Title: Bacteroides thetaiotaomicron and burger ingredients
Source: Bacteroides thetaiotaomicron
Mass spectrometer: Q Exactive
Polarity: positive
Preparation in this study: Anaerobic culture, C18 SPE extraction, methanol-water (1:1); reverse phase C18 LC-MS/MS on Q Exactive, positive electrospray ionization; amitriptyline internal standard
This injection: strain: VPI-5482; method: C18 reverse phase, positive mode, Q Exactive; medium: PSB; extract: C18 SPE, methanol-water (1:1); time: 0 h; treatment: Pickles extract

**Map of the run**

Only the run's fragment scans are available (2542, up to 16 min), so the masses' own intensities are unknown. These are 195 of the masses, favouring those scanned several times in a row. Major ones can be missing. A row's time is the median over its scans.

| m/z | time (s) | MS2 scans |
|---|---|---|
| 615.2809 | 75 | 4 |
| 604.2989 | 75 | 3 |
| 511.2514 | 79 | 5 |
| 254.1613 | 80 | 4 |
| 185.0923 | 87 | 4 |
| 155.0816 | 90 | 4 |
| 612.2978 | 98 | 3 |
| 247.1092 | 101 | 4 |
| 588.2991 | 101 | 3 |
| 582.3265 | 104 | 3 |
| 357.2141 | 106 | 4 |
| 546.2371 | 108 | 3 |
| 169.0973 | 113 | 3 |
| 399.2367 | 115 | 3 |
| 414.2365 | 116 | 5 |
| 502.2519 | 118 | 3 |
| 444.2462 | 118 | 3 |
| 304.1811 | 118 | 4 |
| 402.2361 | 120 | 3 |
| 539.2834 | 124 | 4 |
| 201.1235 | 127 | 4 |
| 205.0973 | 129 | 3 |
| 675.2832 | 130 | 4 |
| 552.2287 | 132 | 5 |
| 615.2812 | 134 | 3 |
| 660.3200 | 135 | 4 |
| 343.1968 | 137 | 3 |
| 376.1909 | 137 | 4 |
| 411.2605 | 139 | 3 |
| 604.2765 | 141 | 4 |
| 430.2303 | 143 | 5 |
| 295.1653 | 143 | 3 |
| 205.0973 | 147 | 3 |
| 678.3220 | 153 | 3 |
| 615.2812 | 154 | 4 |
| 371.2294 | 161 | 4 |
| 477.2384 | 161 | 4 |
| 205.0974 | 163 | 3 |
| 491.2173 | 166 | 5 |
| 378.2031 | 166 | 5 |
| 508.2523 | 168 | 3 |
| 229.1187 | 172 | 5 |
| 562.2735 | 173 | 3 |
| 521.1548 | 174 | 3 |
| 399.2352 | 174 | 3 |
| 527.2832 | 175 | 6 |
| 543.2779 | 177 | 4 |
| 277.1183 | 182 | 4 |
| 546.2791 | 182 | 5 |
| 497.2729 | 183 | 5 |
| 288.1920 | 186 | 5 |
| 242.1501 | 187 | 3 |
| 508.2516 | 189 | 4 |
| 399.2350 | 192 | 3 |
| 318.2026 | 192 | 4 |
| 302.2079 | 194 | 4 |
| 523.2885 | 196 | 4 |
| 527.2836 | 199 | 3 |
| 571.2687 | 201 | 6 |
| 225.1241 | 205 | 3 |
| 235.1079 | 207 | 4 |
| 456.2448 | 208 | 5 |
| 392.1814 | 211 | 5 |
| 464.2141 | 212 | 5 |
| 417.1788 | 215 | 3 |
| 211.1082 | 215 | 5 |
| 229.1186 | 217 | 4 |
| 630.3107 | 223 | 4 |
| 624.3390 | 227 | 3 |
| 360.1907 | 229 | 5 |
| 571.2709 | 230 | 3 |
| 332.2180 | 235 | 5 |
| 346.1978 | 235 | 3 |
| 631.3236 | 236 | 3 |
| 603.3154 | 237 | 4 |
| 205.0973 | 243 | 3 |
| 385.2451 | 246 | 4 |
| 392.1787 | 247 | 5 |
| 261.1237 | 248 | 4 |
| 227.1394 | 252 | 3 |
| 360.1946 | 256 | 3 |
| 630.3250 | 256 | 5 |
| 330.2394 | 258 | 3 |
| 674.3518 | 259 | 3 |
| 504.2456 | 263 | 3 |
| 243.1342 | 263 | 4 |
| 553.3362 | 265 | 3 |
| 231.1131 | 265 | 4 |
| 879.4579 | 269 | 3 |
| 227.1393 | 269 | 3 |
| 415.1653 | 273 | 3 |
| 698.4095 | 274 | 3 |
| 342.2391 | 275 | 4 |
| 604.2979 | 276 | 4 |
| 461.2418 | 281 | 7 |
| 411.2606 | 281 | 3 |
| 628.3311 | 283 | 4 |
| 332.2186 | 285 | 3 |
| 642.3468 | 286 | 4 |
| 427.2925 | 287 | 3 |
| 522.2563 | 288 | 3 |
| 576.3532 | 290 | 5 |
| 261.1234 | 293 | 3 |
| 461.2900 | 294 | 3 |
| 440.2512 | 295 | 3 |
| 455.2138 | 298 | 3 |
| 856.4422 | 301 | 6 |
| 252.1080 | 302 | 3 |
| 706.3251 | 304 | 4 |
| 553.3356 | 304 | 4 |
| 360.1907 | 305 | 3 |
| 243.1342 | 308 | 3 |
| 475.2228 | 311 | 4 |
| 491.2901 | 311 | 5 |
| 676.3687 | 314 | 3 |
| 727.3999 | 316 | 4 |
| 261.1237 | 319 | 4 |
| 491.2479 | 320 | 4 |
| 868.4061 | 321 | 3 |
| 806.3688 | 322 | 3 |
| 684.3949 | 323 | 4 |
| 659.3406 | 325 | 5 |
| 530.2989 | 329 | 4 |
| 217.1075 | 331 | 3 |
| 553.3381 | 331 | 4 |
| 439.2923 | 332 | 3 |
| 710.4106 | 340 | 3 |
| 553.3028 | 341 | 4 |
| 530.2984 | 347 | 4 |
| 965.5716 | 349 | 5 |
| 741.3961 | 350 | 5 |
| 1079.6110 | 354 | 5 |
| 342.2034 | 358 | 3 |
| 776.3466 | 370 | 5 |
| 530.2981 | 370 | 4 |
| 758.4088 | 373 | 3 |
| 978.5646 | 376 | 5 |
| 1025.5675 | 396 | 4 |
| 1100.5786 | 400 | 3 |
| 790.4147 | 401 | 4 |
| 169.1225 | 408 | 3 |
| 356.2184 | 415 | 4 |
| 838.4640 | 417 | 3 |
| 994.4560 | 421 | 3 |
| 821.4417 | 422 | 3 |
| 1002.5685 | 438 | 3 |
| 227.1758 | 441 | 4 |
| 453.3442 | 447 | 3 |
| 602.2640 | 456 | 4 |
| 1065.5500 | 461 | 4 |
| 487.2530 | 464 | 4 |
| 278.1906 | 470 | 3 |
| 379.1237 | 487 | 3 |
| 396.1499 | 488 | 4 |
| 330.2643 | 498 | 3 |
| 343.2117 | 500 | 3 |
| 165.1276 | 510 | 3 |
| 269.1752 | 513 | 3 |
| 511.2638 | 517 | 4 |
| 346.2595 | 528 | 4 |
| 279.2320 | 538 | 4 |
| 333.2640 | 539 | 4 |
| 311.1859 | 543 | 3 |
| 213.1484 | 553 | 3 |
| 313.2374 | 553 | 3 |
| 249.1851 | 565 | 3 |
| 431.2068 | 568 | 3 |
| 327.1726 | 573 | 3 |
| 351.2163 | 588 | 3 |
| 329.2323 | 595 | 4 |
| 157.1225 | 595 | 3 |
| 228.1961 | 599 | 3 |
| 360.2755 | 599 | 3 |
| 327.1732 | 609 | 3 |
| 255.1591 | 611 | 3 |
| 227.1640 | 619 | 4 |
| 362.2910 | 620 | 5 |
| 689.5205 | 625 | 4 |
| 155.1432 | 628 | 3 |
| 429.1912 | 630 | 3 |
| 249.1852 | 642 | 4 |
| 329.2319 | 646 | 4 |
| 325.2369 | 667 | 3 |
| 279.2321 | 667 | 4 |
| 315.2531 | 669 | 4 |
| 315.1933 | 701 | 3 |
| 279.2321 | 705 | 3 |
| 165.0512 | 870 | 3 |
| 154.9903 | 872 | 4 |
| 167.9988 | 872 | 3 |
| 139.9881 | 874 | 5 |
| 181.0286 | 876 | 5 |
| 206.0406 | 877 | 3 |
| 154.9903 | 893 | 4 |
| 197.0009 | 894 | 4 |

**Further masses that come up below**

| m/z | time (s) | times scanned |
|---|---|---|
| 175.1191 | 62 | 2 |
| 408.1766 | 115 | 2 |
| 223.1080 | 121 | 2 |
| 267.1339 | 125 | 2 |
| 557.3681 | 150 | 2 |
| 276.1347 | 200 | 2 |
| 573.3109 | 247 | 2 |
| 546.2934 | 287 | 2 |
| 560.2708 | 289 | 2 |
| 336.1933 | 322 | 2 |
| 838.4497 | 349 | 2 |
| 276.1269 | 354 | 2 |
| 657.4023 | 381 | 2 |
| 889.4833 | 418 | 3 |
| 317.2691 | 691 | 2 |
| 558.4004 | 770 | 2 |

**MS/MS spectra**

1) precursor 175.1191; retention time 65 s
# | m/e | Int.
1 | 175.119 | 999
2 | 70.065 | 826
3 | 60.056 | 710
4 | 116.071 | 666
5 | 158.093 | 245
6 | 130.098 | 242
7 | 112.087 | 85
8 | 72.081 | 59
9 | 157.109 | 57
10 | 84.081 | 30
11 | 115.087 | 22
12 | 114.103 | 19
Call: Neutral formula C6H14N4O2 ([M+H]+); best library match Arginine, SMILES N=C(N)NCCCC(N)C(=O)O. Class: Organic acids and derivatives / Carboxylic acids and derivatives.
Fragment ions: 175.119 C6H15N4O2+ (precursor); 158.093 C6H12N3O2+ (loss of NH3); 157.109 C6H13N4O+ (loss of H2O); 130.098 C5H12N3O+ (loss of CH3NO); 116.071 C5H10NO2+ (loss of CH5N3); 115.087 C5H11N2O+ (loss of CH4N2O); 114.103 C5H12N3+ (loss of CH3NO2); 112.087 C5H10N3+ (loss of CH5NO2); 72.081 C4H10N+; 70.065 C4H8N+

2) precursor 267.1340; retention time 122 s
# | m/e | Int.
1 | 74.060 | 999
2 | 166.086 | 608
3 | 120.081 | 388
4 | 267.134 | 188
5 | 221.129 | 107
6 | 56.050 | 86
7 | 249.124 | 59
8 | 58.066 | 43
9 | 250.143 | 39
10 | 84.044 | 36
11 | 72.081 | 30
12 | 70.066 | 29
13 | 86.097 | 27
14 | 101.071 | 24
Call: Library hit: H-Thr-Phe-OH; C13H18N2O4; [M+H]+; CC(O)C(N)C(=O)NC(Cc1ccccc1)C(=O)O.
Fragment ions: 267.134 C13H19N2O4+ (precursor); 249.124 C13H17N2O3+ (loss of H2O); 221.129 C12H17N2O2+ (loss of CH2O2); 166.086 C9H12NO2+; 120.081 C8H10N+ phenylalanine immonium; 101.071 C4H9N2O+; 86.097 C5H12N+; 84.044 C4H6NO+; 74.060 C3H8NO+; 72.081 C4H10N+; 70.066 C4H8N+; 58.066 C3H8N+; 56.050 C3H6N+

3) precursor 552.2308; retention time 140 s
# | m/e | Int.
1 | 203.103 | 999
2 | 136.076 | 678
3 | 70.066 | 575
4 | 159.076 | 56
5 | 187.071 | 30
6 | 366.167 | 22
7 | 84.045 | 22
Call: Tentatively CC(NC(=O)C(N)CC(=O)O)C(=O)NC(Cc1ccc(O)cc1)C(=O)N1CCCC1C(=O)NC(CO)C(=O)O or a related isomer (C24H33N5O10, [M+H]+). Confidence 0.52.
Ranked candidates for C24H33N5O10 [M+H]+: CC(NC(=O)C(N)CC(=O)O)C(=O)NC(Cc1ccc(O)cc1)C(=O)N1CCCC1C(=O)NC(CO)C(=O)O: 0.24; NCC(=O)NC(CCC(=O)O)C(=O)NC(Cc1ccc(O)cc1)C(=O)N1CCCC1C(=O)NC(CO)C(=O)O (in silico): 0.03; none of these: 0.73
Fragment ions: 203.103 C8H15N2O4+; 159.076 C6H11N2O3+; 136.076 C8H10NO+; 70.066 C4H8N+

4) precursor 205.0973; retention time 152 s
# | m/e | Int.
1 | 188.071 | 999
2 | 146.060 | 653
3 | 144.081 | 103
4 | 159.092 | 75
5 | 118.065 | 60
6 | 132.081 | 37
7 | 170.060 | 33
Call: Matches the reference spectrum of Tryptophan. Formula C11H12N2O2, ion [M+H]+, structure NC(Cc1c[nH]c2ccccc12)C(=O)O. Alternative with the same formula: O=C(O)CNCc1c[nH]c2ccccc12. (Organoheterocyclic compounds / Indoles and derivatives).
Fragment ions: 188.071 C11H10NO2+ (loss of NH3); 170.060 C11H8NO+ (loss of H2O + NH3); 159.092 C10H11N2+ (loss of CH2O2); 146.060 C9H8NO+ (loss of C2H5NO); 144.081 C10H10N+ (loss of CH3NO2); 132.081 C9H10N+ (loss of C2H3NO2); 118.065 C8H8N+ (loss of C3H5NO2)

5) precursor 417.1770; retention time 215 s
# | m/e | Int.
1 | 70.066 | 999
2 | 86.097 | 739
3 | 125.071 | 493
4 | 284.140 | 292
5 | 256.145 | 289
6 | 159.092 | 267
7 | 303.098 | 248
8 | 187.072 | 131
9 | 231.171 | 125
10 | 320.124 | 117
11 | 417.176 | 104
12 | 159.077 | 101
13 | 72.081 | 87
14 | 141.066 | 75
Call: Likely O=C(O)CC(NC(=O)C(Cc1c[nH]c2ccccc12)NC(=O)C1CCCN1)C(=O)O or a close isomer (C20H24N4O6, [M+H]+). Confidence 0.73. Likely class: Peptidomimetics.
Fragment ions: 417.176 C20H25N4O6+ (precursor); 320.124 C15H18N3O5+ (loss of C5H7NO); 303.098 C15H15N2O5+; 284.140 C16H18N3O2+; 256.145 C15H18N3O+; 187.072 C7H11N2O4+; 159.092 C10H11N2+; 159.077 C6H11N2O3+; 141.066 C6H9N2O2+; 125.071 C6H9N2O+; 86.097 C5H12N+; 72.081 C4H10N+; 70.066 C4H8N+

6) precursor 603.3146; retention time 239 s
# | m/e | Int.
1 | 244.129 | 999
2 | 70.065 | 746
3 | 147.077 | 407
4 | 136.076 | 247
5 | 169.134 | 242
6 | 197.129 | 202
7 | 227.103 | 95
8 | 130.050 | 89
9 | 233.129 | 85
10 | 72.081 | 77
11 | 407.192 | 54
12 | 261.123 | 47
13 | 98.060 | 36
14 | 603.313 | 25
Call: Likely CC(C)C(N)C(=O)N1CCCC1C(=O)NC(Cc1ccc(O)cc1)C(=O)N1CCCC1C(=O)NC(CCC(N)=O)C(=O)O or a close isomer (C29H42N6O8, [M+H]+). Confidence 0.79. Likely class: Polypeptides.
Fragment ions: 603.313 C29H43N6O8+ (precursor); 407.192 C19H27N4O6+; 261.123 C14H17N2O3+; 244.129 C10H18N3O4+; 233.129 C13H17N2O2+; 227.103 C10H15N2O4+; 197.129 C10H17N2O2+; 169.134 C9H17N2O+; 147.077 C5H11N2O3+; 136.076 C8H10NO+; 130.050 C5H8NO3+; 72.081 C4H10N+; 70.065 C4H8N+

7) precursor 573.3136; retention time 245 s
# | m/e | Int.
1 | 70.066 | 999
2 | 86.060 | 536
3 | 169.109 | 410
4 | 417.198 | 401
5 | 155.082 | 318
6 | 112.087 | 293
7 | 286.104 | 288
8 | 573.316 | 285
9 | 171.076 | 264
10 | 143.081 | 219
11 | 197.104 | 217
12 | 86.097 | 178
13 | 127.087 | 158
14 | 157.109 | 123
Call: Tentatively NC(N)=NCCCC(N)C(=O)NCC(=O)N1CCCC1C(=O)NC(Cc1ccccc1)C(=O)N1CCCC1C(=O)O or a related isomer (C27H40N8O6, [M+H]+). Confidence 0.52.
Ranked candidates for C27H40N8O6 [M+H]+: NC(N)=NCCCC(N)C(=O)NCC(=O)N1CCCC1C(=O)NC(Cc1ccccc1)C(=O)N1CCCC1C(=O)O: 0.42; none of these: 0.58
Fragment ions: 573.316 C27H41N8O6+ (precursor); 417.198 C18H25N8O4+; 286.104 C11H16N3O6+; 197.104 C8H13N4O2+; 171.076 C7H11N2O3+; 169.109 C7H13N4O+; 157.109 C6H13N4O+; 155.082 C7H11N2O2+; 143.081 C6H11N2O2+; 127.087 C6H11N2O+; 112.087 C5H10N3+; 86.097 C5H12N+; 86.060 C4H8NO+; 70.066 C4H8N+

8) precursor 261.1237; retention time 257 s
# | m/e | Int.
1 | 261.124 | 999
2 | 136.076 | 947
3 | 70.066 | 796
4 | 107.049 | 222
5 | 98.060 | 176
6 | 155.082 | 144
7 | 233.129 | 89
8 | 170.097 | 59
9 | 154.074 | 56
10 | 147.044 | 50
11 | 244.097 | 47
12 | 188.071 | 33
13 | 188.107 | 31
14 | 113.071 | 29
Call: [M+H]+, C14H16N2O3, O=C1C(Cc2ccc(O)cc2)N=C(O)C2CCCN12, cyclo(tyrosyl-prolyl) [level 2].
Fragment ions: 261.124 C14H17N2O3+ (precursor); 233.129 C13H17N2O2+ (loss of CO); 188.107 C12H14NO+ (loss of C2H3NO2); 155.082 C7H11N2O2+; 147.044 C9H7O2+; 136.076 C8H10NO+ tyrosine immonium; 113.071 C5H9N2O+; 107.049 C7H7O+ hydroxybenzyl; 98.060 C5H8NO+; 70.066 C4H8N+ pyrrolinium (proline/pyrrolidine immonium)

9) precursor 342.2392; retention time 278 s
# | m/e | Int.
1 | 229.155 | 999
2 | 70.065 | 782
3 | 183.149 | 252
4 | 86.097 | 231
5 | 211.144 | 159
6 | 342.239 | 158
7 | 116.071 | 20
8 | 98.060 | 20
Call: Neutral formula C17H31N3O4 ([M+H]+); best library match diprotin A, SMILES CCC(C)C(N)C(=O)N1CCCC1C(=O)NC(C(=O)O)C(C)CC. A positional isomer or stereoisomer could give the same spectrum. Class: Carboxylic acids and derivatives.
Fragment ions: 342.239 C17H32N3O4+ (precursor); 229.155 C11H21N2O3+; 211.144 C11H19N2O2+; 183.149 C10H19N2O+; 98.060 C5H8NO+; 86.097 C5H12N+; 70.065 C4H8N+

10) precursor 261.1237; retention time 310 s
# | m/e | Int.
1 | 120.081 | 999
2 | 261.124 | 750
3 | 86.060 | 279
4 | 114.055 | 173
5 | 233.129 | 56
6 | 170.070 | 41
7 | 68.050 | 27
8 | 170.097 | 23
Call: [M+H]+ of C14H16N2O3. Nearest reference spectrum cyclo(Phe-4-Hyp), O=C1NC(Cc2ccccc2)C(=O)N2CC(O)CC12; the fit is partial, so an isomer is as likely. The isomer cyclo(-L-Phe-D-6-Hyp) (O=C1C(Cc2ccccc2)NC(=O)C2(O)CCCN12) fits about as well. (Organic acids and derivatives / Carboxylic acids and derivatives).
Fragment ions: 261.124 C14H17N2O3+ (precursor); 233.129 C13H17N2O2+ (loss of CO); 120.081 C8H10N+; 114.055 C5H8NO2+

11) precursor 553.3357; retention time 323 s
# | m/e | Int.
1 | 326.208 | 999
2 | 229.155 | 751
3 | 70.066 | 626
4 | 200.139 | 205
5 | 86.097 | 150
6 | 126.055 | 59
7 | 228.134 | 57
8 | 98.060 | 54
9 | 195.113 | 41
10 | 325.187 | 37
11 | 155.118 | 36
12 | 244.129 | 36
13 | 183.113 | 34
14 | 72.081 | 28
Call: Tentatively CCC(C)C(NC(=O)C(N)CC(N)=O)C(=O)N1CCCC1C(=O)N1CCCC1C(=O)NC(CC(C)C)C(=O)O or a related isomer (C26H44N6O7, [M+H]+). Confidence 0.52. Likely class: Polypeptides. A better scan would help confirm this.
Fragment ions: 326.208 C16H28N3O4+; 229.155 C11H21N2O3+; 228.134 C10H18N3O3+; 200.139 C9H18N3O2+; 195.113 C10H15N2O2+; 126.055 C6H8NO2+; 98.060 C5H8NO+; 86.097 C5H12N+; 70.066 C4H8N+

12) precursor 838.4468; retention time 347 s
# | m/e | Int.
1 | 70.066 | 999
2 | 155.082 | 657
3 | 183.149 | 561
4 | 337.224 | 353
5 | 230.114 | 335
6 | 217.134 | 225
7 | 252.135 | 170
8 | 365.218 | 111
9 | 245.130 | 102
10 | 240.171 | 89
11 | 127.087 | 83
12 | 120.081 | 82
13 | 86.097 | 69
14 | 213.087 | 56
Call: Tentatively CCC(C)C(NC(=O)C1CCCN1C(=O)CNC(=O)C1CCCN1C(=O)C(Cc1ccccc1)NC(=O)C1CCCN1)C(=O)N1CCCC1C(=O)NC(CC(N)=O)C(=O)O or a related isomer (C41H59N9O10, [M+H]+). Confidence 0.51. Likely class: Peptidomimetics.
Ranked candidates for C41H59N9O10 [M+H]+: CCC(C)C(NC(=O)C1CCCN1C(=O)CNC(=O)C1CCCN1C(=O)C(Cc1ccccc1)NC(=O)C1CCCN1)C(=O)N1CCCC1C(=O)NC(CC(N)=O)C(=O)O: 0.42; CC(C)CC(NC(=O)C1CCCN1C(=O)CNC(=O)C1CCCN1C(=O)C(Cc1ccccc1)NC(=O)C1CCCN1)C(=O)N1CCCC1C(=O)NC(CC(N)=O)C(=O)O (in silico): 0.03; none of these: 0.55
Fragment ions: 252.135 C12H18N3O3+; 240.171 C12H22N3O2+; 230.114 C9H16N3O4+; 217.134 C13H17N2O+; 213.087 C9H13N2O4+; 183.149 C10H19N2O+; 155.082 C7H11N2O2+; 127.087 C6H11N2O+; 120.081 C8H10N+; 86.097 C5H12N+; 70.066 C4H8N+

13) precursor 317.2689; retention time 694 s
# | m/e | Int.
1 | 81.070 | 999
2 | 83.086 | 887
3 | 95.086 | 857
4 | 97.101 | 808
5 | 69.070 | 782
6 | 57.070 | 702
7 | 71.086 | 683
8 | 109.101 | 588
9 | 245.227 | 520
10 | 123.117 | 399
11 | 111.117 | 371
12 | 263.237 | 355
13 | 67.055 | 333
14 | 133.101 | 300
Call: Tentative: 9,10-Dihydroxystearic acid (C18H36O4, [M+H]+), CCCCCCCCC(O)C(O)CCCCCCCC(=O)O, or a close isomer. Chain, branch and double-bond positions are not determined.
Fragment ions: 263.237 C18H31O+ (loss of 3 H2O); 109.101 C8H13+; 97.101 C7H13+; 95.086 C7H11+; 83.086 C6H11+; 81.070 C6H9+; 71.086 C5H11+; 69.070 C5H9+; 67.055 C5H7+; 57.070 C4H9+

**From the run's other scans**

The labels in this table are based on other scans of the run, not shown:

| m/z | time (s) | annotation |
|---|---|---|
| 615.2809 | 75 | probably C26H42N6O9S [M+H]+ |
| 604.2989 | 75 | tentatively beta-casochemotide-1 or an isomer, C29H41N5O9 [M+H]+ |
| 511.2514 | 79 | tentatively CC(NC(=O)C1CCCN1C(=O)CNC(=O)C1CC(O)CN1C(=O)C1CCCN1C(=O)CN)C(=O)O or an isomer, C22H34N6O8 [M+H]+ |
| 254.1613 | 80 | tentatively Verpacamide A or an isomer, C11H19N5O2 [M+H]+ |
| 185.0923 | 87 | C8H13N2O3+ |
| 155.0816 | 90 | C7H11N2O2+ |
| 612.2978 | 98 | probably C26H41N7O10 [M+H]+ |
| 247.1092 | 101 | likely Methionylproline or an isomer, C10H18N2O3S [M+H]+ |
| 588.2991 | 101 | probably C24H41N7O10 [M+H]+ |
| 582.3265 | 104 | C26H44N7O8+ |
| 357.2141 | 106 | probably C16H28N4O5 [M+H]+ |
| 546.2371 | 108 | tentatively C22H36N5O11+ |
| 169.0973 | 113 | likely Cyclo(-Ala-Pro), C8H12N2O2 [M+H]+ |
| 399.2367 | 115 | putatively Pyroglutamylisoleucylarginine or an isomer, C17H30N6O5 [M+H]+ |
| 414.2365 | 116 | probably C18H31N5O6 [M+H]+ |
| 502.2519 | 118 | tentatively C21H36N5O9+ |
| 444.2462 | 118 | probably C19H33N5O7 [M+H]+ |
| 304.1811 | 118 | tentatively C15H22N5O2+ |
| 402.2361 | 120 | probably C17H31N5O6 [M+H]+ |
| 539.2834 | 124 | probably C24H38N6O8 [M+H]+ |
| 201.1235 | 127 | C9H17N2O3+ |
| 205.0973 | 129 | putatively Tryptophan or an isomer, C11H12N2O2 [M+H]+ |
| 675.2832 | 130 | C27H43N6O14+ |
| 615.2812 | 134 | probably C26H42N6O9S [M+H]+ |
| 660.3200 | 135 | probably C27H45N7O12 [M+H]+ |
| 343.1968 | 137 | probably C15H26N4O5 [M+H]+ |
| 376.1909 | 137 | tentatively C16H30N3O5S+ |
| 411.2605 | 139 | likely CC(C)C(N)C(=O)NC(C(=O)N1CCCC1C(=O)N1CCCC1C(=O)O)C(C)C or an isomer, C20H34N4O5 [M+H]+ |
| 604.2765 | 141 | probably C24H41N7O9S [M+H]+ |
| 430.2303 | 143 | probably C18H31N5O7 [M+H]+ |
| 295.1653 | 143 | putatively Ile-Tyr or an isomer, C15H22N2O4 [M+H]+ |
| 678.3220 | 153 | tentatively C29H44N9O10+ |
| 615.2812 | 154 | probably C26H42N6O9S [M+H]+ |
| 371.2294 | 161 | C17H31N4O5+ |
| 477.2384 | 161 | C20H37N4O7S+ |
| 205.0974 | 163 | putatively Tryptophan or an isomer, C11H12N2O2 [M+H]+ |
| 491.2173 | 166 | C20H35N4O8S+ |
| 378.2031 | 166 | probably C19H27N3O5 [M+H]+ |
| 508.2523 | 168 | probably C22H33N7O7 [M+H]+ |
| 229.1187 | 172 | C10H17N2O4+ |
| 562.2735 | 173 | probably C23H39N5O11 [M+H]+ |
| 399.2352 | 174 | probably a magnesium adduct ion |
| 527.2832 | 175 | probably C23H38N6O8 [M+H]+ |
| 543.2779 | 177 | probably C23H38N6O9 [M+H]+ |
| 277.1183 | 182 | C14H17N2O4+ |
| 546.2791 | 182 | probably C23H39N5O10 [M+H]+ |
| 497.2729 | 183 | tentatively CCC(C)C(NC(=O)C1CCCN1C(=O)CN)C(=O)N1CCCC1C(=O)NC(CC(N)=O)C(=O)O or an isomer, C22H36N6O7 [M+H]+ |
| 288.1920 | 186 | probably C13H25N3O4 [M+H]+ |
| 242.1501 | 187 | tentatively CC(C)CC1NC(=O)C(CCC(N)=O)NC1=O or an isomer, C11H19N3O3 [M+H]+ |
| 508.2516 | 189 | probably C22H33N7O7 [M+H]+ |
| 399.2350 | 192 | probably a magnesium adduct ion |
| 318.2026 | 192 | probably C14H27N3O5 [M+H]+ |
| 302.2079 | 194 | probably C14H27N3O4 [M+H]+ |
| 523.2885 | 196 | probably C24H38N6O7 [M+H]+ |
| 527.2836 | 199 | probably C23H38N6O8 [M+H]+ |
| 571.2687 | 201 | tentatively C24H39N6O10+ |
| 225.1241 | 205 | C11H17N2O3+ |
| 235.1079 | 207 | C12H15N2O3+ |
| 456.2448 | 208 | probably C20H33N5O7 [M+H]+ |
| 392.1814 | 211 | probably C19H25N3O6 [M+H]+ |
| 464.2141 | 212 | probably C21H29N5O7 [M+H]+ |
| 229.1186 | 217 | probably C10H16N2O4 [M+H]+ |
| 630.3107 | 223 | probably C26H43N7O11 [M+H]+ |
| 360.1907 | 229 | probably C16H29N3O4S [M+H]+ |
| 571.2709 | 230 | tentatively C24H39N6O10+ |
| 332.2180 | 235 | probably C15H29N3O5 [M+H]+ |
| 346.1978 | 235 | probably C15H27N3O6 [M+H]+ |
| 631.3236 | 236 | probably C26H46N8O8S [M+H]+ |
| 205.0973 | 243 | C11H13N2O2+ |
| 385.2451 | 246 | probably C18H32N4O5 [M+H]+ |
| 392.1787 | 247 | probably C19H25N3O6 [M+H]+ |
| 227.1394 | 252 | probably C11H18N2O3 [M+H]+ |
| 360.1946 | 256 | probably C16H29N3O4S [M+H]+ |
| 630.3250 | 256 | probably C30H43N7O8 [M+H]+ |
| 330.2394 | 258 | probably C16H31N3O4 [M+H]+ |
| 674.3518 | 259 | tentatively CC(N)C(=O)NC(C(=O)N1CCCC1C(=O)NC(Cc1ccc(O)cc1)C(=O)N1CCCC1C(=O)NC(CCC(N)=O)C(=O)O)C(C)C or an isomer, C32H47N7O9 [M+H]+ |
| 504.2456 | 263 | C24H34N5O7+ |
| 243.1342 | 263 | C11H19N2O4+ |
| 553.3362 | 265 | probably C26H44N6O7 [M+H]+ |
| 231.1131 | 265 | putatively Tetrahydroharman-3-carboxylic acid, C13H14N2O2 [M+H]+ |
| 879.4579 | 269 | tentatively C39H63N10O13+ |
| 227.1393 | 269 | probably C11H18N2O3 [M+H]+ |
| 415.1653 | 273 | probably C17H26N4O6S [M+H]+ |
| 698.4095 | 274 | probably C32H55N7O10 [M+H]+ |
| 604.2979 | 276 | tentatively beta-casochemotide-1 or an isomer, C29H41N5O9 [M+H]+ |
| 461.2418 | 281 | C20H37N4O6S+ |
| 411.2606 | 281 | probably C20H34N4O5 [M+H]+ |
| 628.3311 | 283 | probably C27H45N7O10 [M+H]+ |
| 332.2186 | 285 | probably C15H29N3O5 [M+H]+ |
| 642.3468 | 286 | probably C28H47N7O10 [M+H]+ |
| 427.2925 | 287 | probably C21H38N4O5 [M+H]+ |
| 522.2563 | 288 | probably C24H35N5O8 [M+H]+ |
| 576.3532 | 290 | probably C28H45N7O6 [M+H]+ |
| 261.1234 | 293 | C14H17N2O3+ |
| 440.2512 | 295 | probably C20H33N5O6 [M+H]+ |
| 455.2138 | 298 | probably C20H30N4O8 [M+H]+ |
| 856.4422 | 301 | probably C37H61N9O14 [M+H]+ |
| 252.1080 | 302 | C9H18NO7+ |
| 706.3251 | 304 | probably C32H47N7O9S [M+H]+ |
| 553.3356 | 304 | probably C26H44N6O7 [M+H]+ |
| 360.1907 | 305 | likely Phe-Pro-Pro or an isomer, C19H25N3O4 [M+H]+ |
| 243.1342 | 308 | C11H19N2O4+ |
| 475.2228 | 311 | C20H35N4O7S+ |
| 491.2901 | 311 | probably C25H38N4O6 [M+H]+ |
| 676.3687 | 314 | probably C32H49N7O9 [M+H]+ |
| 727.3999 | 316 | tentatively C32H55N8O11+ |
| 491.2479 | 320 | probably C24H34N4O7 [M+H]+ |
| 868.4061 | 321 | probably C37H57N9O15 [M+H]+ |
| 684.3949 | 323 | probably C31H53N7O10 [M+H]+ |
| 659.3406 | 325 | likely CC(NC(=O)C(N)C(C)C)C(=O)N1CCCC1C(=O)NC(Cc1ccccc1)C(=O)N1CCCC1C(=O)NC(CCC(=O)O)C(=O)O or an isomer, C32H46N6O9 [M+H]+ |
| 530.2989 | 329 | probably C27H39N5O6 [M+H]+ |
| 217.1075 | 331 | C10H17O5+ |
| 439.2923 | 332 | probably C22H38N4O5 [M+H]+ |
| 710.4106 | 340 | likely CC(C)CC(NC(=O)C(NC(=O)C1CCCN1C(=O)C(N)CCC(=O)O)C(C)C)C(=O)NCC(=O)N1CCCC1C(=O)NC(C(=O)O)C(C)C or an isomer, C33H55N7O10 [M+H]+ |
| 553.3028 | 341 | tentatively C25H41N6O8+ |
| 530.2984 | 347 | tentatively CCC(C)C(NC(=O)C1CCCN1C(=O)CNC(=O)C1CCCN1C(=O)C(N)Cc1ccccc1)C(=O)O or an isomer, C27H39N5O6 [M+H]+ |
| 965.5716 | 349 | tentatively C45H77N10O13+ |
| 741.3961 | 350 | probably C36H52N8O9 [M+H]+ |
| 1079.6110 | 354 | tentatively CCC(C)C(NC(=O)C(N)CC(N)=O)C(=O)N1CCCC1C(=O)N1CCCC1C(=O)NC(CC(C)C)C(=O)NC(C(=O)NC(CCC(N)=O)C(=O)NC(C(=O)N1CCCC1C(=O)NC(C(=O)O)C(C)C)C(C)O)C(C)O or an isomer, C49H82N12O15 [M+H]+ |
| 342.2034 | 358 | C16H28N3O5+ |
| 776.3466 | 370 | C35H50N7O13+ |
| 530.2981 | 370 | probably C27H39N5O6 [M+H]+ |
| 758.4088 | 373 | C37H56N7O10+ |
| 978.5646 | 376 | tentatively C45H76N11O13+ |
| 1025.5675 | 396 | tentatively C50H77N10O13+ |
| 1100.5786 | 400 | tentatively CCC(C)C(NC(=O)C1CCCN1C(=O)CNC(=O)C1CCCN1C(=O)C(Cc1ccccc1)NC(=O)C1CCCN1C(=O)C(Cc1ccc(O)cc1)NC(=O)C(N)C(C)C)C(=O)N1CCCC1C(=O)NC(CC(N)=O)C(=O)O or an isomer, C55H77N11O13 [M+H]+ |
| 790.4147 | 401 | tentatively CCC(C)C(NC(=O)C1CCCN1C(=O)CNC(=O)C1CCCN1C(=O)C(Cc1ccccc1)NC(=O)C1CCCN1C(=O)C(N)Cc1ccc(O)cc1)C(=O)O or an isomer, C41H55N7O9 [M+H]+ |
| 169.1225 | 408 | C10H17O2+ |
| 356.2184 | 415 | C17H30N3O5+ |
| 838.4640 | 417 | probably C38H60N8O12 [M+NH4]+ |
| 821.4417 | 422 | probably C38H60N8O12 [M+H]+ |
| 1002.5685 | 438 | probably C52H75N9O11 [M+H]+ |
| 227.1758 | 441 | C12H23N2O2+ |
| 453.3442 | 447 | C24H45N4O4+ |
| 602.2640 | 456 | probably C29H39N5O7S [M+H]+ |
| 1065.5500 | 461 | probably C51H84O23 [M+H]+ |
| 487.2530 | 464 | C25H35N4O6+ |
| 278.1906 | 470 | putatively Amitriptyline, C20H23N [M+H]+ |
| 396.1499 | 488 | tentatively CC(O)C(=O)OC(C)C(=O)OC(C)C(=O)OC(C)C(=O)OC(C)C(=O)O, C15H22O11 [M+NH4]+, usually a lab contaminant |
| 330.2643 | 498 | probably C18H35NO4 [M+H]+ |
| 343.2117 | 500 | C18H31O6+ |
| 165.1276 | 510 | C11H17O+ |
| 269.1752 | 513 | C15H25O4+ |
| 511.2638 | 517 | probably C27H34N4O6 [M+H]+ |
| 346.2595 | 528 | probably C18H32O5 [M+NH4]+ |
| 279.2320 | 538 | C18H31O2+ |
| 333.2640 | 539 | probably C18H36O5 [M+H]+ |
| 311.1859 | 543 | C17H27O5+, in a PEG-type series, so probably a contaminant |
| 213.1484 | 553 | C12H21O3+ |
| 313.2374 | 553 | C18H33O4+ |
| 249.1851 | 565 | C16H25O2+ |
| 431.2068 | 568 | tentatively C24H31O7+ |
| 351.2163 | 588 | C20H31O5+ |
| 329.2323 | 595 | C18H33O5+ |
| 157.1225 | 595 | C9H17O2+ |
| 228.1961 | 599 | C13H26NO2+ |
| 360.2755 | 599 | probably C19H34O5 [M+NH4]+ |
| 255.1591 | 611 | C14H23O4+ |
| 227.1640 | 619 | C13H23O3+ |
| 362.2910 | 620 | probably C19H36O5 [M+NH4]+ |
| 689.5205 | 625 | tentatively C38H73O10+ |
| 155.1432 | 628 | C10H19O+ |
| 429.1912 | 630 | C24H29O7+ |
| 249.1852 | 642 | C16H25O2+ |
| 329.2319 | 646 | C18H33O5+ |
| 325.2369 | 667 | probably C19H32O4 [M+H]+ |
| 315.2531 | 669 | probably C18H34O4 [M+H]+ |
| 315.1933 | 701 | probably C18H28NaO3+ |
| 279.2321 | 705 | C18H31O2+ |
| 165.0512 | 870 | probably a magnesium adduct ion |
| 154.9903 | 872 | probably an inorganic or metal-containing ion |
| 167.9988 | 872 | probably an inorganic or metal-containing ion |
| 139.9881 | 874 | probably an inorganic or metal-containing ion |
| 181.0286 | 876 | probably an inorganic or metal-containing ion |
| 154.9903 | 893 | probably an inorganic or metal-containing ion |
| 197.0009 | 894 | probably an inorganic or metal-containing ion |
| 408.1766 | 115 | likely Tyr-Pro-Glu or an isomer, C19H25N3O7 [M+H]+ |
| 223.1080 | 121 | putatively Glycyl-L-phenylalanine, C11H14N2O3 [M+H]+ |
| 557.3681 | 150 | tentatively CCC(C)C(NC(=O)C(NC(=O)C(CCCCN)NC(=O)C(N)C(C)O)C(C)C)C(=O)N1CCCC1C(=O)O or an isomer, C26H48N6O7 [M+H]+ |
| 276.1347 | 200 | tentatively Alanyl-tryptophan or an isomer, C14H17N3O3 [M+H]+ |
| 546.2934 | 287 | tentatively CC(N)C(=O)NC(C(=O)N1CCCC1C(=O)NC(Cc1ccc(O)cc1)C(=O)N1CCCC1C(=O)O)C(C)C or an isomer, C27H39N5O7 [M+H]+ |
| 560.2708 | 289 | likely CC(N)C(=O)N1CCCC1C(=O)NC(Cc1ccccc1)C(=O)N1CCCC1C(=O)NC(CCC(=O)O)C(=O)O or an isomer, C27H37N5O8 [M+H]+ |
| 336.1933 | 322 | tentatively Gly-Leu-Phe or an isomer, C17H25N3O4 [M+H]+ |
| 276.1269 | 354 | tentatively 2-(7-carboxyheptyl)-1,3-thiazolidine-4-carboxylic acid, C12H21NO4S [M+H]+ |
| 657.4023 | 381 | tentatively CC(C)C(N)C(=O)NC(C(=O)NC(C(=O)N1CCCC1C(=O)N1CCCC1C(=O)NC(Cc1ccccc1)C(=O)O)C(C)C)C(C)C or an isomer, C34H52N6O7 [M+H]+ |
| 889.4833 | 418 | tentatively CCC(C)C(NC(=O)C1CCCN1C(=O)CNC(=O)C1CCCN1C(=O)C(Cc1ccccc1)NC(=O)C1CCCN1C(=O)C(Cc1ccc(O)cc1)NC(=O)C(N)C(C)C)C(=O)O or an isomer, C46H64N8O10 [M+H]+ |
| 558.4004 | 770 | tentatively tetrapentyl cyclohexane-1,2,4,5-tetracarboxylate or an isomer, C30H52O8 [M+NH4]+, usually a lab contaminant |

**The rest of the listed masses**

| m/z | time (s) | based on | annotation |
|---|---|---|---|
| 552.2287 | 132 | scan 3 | tentatively CC(NC(=O)C(N)CC(=O)O)C(=O)NC(Cc1ccc(O)cc1)C(=O)N1CCCC1C(=O)NC(CO)C(=O)O or an isomer, C24H33N5O10 [M+H]+ |
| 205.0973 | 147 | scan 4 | putatively Tryptophan or an isomer, C11H12N2O2 [M+H]+ |
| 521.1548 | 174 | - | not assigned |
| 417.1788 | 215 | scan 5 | likely O=C(O)CC(NC(=O)C(Cc1c[nH]c2ccccc12)NC(=O)C1CCCN1)C(=O)O or an isomer, C20H24N4O6 [M+H]+ |
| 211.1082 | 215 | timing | probably [M+H-H2O]+ of the molecule that gives 229.1186 (C10H16N2O4) |
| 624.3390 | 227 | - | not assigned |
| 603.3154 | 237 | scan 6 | likely CC(C)C(N)C(=O)N1CCCC1C(=O)NC(Cc1ccc(O)cc1)C(=O)N1CCCC1C(=O)NC(CCC(N)=O)C(=O)O or an isomer, C29H42N6O8 [M+H]+ |
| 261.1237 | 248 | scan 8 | putatively cyclo(tyrosyl-prolyl), C14H16N2O3 [M+H]+ |
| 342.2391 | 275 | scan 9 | putatively diprotin A or an isomer, C17H31N3O4 [M+H]+ |
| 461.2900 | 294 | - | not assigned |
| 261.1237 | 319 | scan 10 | tentatively cyclo(Phe-4-Hyp) or an isomer, C14H16N2O3 [M+H]+ |
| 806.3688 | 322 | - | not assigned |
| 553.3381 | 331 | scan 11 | tentatively CCC(C)C(NC(=O)C(N)CC(N)=O)C(=O)N1CCCC1C(=O)N1CCCC1C(=O)NC(CC(C)C)C(=O)O or an isomer, C26H44N6O7 [M+H]+ |
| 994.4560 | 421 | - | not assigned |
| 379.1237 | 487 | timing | probably [M+H]+ of the molecule that gives 396.1499 (C15H22O11), usually a lab contaminant |
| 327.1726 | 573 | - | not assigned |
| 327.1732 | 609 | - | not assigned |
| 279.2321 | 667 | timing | probably [M+H-2H2O]+ of the molecule that gives 315.2531 (C18H34O4) |
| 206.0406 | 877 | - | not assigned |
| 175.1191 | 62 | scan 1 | putatively Arginine, C6H14N4O2 [M+H]+ |
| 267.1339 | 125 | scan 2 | putatively H-Thr-Phe-OH, C13H18N2O4 [M+H]+ |
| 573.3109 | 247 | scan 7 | tentatively NC(N)=NCCCC(N)C(=O)NCC(=O)N1CCCC1C(=O)NC(Cc1ccccc1)C(=O)N1CCCC1C(=O)O or an isomer, C27H40N8O6 [M+H]+ |
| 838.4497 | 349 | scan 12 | tentatively CCC(C)C(NC(=O)C1CCCN1C(=O)CNC(=O)C1CCCN1C(=O)C(Cc1ccccc1)NC(=O)C1CCCN1)C(=O)N1CCCC1C(=O)NC(CC(N)=O)C(=O)O or an isomer, C41H59N9O10 [M+H]+ |
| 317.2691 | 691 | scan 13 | tentatively 9,10-Dihydroxystearic acid or an isomer, C18H36O4 [M+H]+ |

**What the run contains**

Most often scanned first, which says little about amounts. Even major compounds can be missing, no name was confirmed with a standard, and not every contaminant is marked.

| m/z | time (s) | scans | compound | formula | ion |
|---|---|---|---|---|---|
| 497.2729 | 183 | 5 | tentatively CCC(C)C(NC(=O)C1CCCN1C(=O)CN)C(=O)N1CCCC1C(=O)NC(CC(N)=O)C(=O)O or an isomer | C22H36N6O7 | [M+H]+ |
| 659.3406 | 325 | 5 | likely CC(NC(=O)C(N)C(C)C)C(=O)N1CCCC1C(=O)NC(Cc1ccccc1)C(=O)N1CCCC1C(=O)NC(CCC(=O)O)C(=O)O or an isomer | C32H46N6O9 | [M+H]+ |
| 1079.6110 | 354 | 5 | tentatively CCC(C)C(NC(=O)C(N)CC(N)=O)C(=O)N1CCCC1C(=O)N1CCCC1C(=O)NC(CC(C)C)C(=O)NC(C(=O)NC(CCC(N)=O)C(=O)NC(C(=O)N1CCCC1C(=O)NC(C(=O)O)C(C)C)C(C)O)C(C)O or an isomer | C49H82N12O15 | [M+H]+ |
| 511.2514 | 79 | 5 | tentatively CC(NC(=O)C1CCCN1C(=O)CNC(=O)C1CC(O)CN1C(=O)C1CCCN1C(=O)CN)C(=O)O or an isomer | C22H34N6O8 | [M+H]+ |
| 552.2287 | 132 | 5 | tentatively CC(NC(=O)C(N)CC(=O)O)C(=O)NC(Cc1ccc(O)cc1)C(=O)N1CCCC1C(=O)NC(CO)C(=O)O or an isomer | C24H33N5O10 | [M+H]+ |
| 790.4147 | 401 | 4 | tentatively CCC(C)C(NC(=O)C1CCCN1C(=O)CNC(=O)C1CCCN1C(=O)C(Cc1ccccc1)NC(=O)C1CCCN1C(=O)C(N)Cc1ccc(O)cc1)C(=O)O or an isomer | C41H55N7O9 | [M+H]+ |
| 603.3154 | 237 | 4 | likely CC(C)C(N)C(=O)N1CCCC1C(=O)NC(Cc1ccc(O)cc1)C(=O)N1CCCC1C(=O)NC(CCC(N)=O)C(=O)O or an isomer | C29H42N6O8 | [M+H]+ |
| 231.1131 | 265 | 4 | putatively Tetrahydroharman-3-carboxylic acid | C13H14N2O2 | [M+H]+ |
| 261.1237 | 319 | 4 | tentatively cyclo(Phe-4-Hyp) or an isomer | C14H16N2O3 | [M+H]+ |
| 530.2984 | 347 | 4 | tentatively CCC(C)C(NC(=O)C1CCCN1C(=O)CNC(=O)C1CCCN1C(=O)C(N)Cc1ccccc1)C(=O)O or an isomer | C27H39N5O6 | [M+H]+ |
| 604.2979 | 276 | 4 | tentatively beta-casochemotide-1 or an isomer | C29H41N5O9 | [M+H]+ |
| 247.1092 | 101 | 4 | likely Methionylproline or an isomer | C10H18N2O3S | [M+H]+ |
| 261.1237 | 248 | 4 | putatively cyclo(tyrosyl-prolyl) | C14H16N2O3 | [M+H]+ |
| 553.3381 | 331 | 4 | tentatively CCC(C)C(NC(=O)C(N)CC(N)=O)C(=O)N1CCCC1C(=O)N1CCCC1C(=O)NC(CC(C)C)C(=O)O or an isomer | C26H44N6O7 | [M+H]+ |
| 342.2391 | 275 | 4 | putatively diprotin A or an isomer | C17H31N3O4 | [M+H]+ |
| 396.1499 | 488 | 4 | tentatively CC(O)C(=O)OC(C)C(=O)OC(C)C(=O)OC(C)C(=O)OC(C)C(=O)O, usually a lab contaminant | C15H22O11 | [M+NH4]+ |
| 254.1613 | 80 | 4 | tentatively Verpacamide A or an isomer | C11H19N5O2 | [M+H]+ |
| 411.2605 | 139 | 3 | likely CC(C)C(N)C(=O)NC(C(=O)N1CCCC1C(=O)N1CCCC1C(=O)O)C(C)C or an isomer | C20H34N4O5 | [M+H]+ |
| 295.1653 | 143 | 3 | putatively Ile-Tyr or an isomer | C15H22N2O4 | [M+H]+ |
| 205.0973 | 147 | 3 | putatively Tryptophan or an isomer | C11H12N2O2 | [M+H]+ |
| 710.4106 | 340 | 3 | likely CC(C)CC(NC(=O)C(NC(=O)C1CCCN1C(=O)C(N)CCC(=O)O)C(C)C)C(=O)NCC(=O)N1CCCC1C(=O)NC(C(=O)O)C(C)C or an isomer | C33H55N7O10 | [M+H]+ |
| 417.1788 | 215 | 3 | likely O=C(O)CC(NC(=O)C(Cc1c[nH]c2ccccc12)NC(=O)C1CCCN1)C(=O)O or an isomer | C20H24N4O6 | [M+H]+ |
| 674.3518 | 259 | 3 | tentatively CC(N)C(=O)NC(C(=O)N1CCCC1C(=O)NC(Cc1ccc(O)cc1)C(=O)N1CCCC1C(=O)NC(CCC(N)=O)C(=O)O)C(C)C or an isomer | C32H47N7O9 | [M+H]+ |
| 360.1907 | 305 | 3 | likely Phe-Pro-Pro or an isomer | C19H25N3O4 | [M+H]+ |
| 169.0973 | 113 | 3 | likely Cyclo(-Ala-Pro) | C8H12N2O2 | [M+H]+ |
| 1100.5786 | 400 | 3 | tentatively CCC(C)C(NC(=O)C1CCCN1C(=O)CNC(=O)C1CCCN1C(=O)C(Cc1ccccc1)NC(=O)C1CCCN1C(=O)C(Cc1ccc(O)cc1)NC(=O)C(N)C(C)C)C(=O)N1CCCC1C(=O)NC(CC(N)=O)C(=O)O or an isomer | C55H77N11O13 | [M+H]+ |
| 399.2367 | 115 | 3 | putatively Pyroglutamylisoleucylarginine or an isomer | C17H30N6O5 | [M+H]+ |
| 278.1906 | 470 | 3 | putatively Amitriptyline | C20H23N | [M+H]+ |
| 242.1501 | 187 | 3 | tentatively CC(C)CC1NC(=O)C(CCC(N)=O)NC1=O or an isomer | C11H19N3O3 | [M+H]+ |
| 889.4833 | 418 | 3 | tentatively CCC(C)C(NC(=O)C1CCCN1C(=O)CNC(=O)C1CCCN1C(=O)C(Cc1ccccc1)NC(=O)C1CCCN1C(=O)C(Cc1ccc(O)cc1)NC(=O)C(N)C(C)C)C(=O)O or an isomer | C46H64N8O10 | [M+H]+ |
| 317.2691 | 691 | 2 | tentatively 9,10-Dihydroxystearic acid or an isomer | C18H36O4 | [M+H]+ |
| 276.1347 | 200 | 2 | tentatively Alanyl-tryptophan or an isomer | C14H17N3O3 | [M+H]+ |
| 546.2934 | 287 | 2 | tentatively CC(N)C(=O)NC(C(=O)N1CCCC1C(=O)NC(Cc1ccc(O)cc1)C(=O)N1CCCC1C(=O)O)C(C)C or an isomer | C27H39N5O7 | [M+H]+ |
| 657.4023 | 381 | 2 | tentatively CC(C)C(N)C(=O)NC(C(=O)NC(C(=O)N1CCCC1C(=O)N1CCCC1C(=O)NC(Cc1ccccc1)C(=O)O)C(C)C)C(C)C or an isomer | C34H52N6O7 | [M+H]+ |
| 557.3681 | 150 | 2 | tentatively CCC(C)C(NC(=O)C(NC(=O)C(CCCCN)NC(=O)C(N)C(C)O)C(C)C)C(=O)N1CCCC1C(=O)O or an isomer | C26H48N6O7 | [M+H]+ |
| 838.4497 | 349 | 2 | tentatively CCC(C)C(NC(=O)C1CCCN1C(=O)CNC(=O)C1CCCN1C(=O)C(Cc1ccccc1)NC(=O)C1CCCN1)C(=O)N1CCCC1C(=O)NC(CC(N)=O)C(=O)O or an isomer | C41H59N9O10 | [M+H]+ |
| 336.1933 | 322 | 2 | tentatively Gly-Leu-Phe or an isomer | C17H25N3O4 | [M+H]+ |
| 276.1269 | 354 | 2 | tentatively 2-(7-carboxyheptyl)-1,3-thiazolidine-4-carboxylic acid | C12H21NO4S | [M+H]+ |
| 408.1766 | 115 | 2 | likely Tyr-Pro-Glu or an isomer | C19H25N3O7 | [M+H]+ |
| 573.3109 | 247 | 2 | tentatively NC(N)=NCCCC(N)C(=O)NCC(=O)N1CCCC1C(=O)NC(Cc1ccccc1)C(=O)N1CCCC1C(=O)O or an isomer | C27H40N8O6 | [M+H]+ |
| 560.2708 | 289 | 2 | likely CC(N)C(=O)N1CCCC1C(=O)NC(Cc1ccccc1)C(=O)N1CCCC1C(=O)NC(CCC(=O)O)C(=O)O or an isomer | C27H37N5O8 | [M+H]+ |
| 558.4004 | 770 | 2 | tentatively tetrapentyl cyclohexane-1,2,4,5-tetracarboxylate or an isomer, usually a lab contaminant | C30H52O8 | [M+NH4]+ |
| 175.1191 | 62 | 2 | putatively Arginine | C6H14N4O2 | [M+H]+ |
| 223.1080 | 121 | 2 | putatively Glycyl-L-phenylalanine | C11H14N2O3 | [M+H]+ |
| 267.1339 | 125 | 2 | putatively H-Thr-Phe-OH | C13H18N2O4 | [M+H]+ |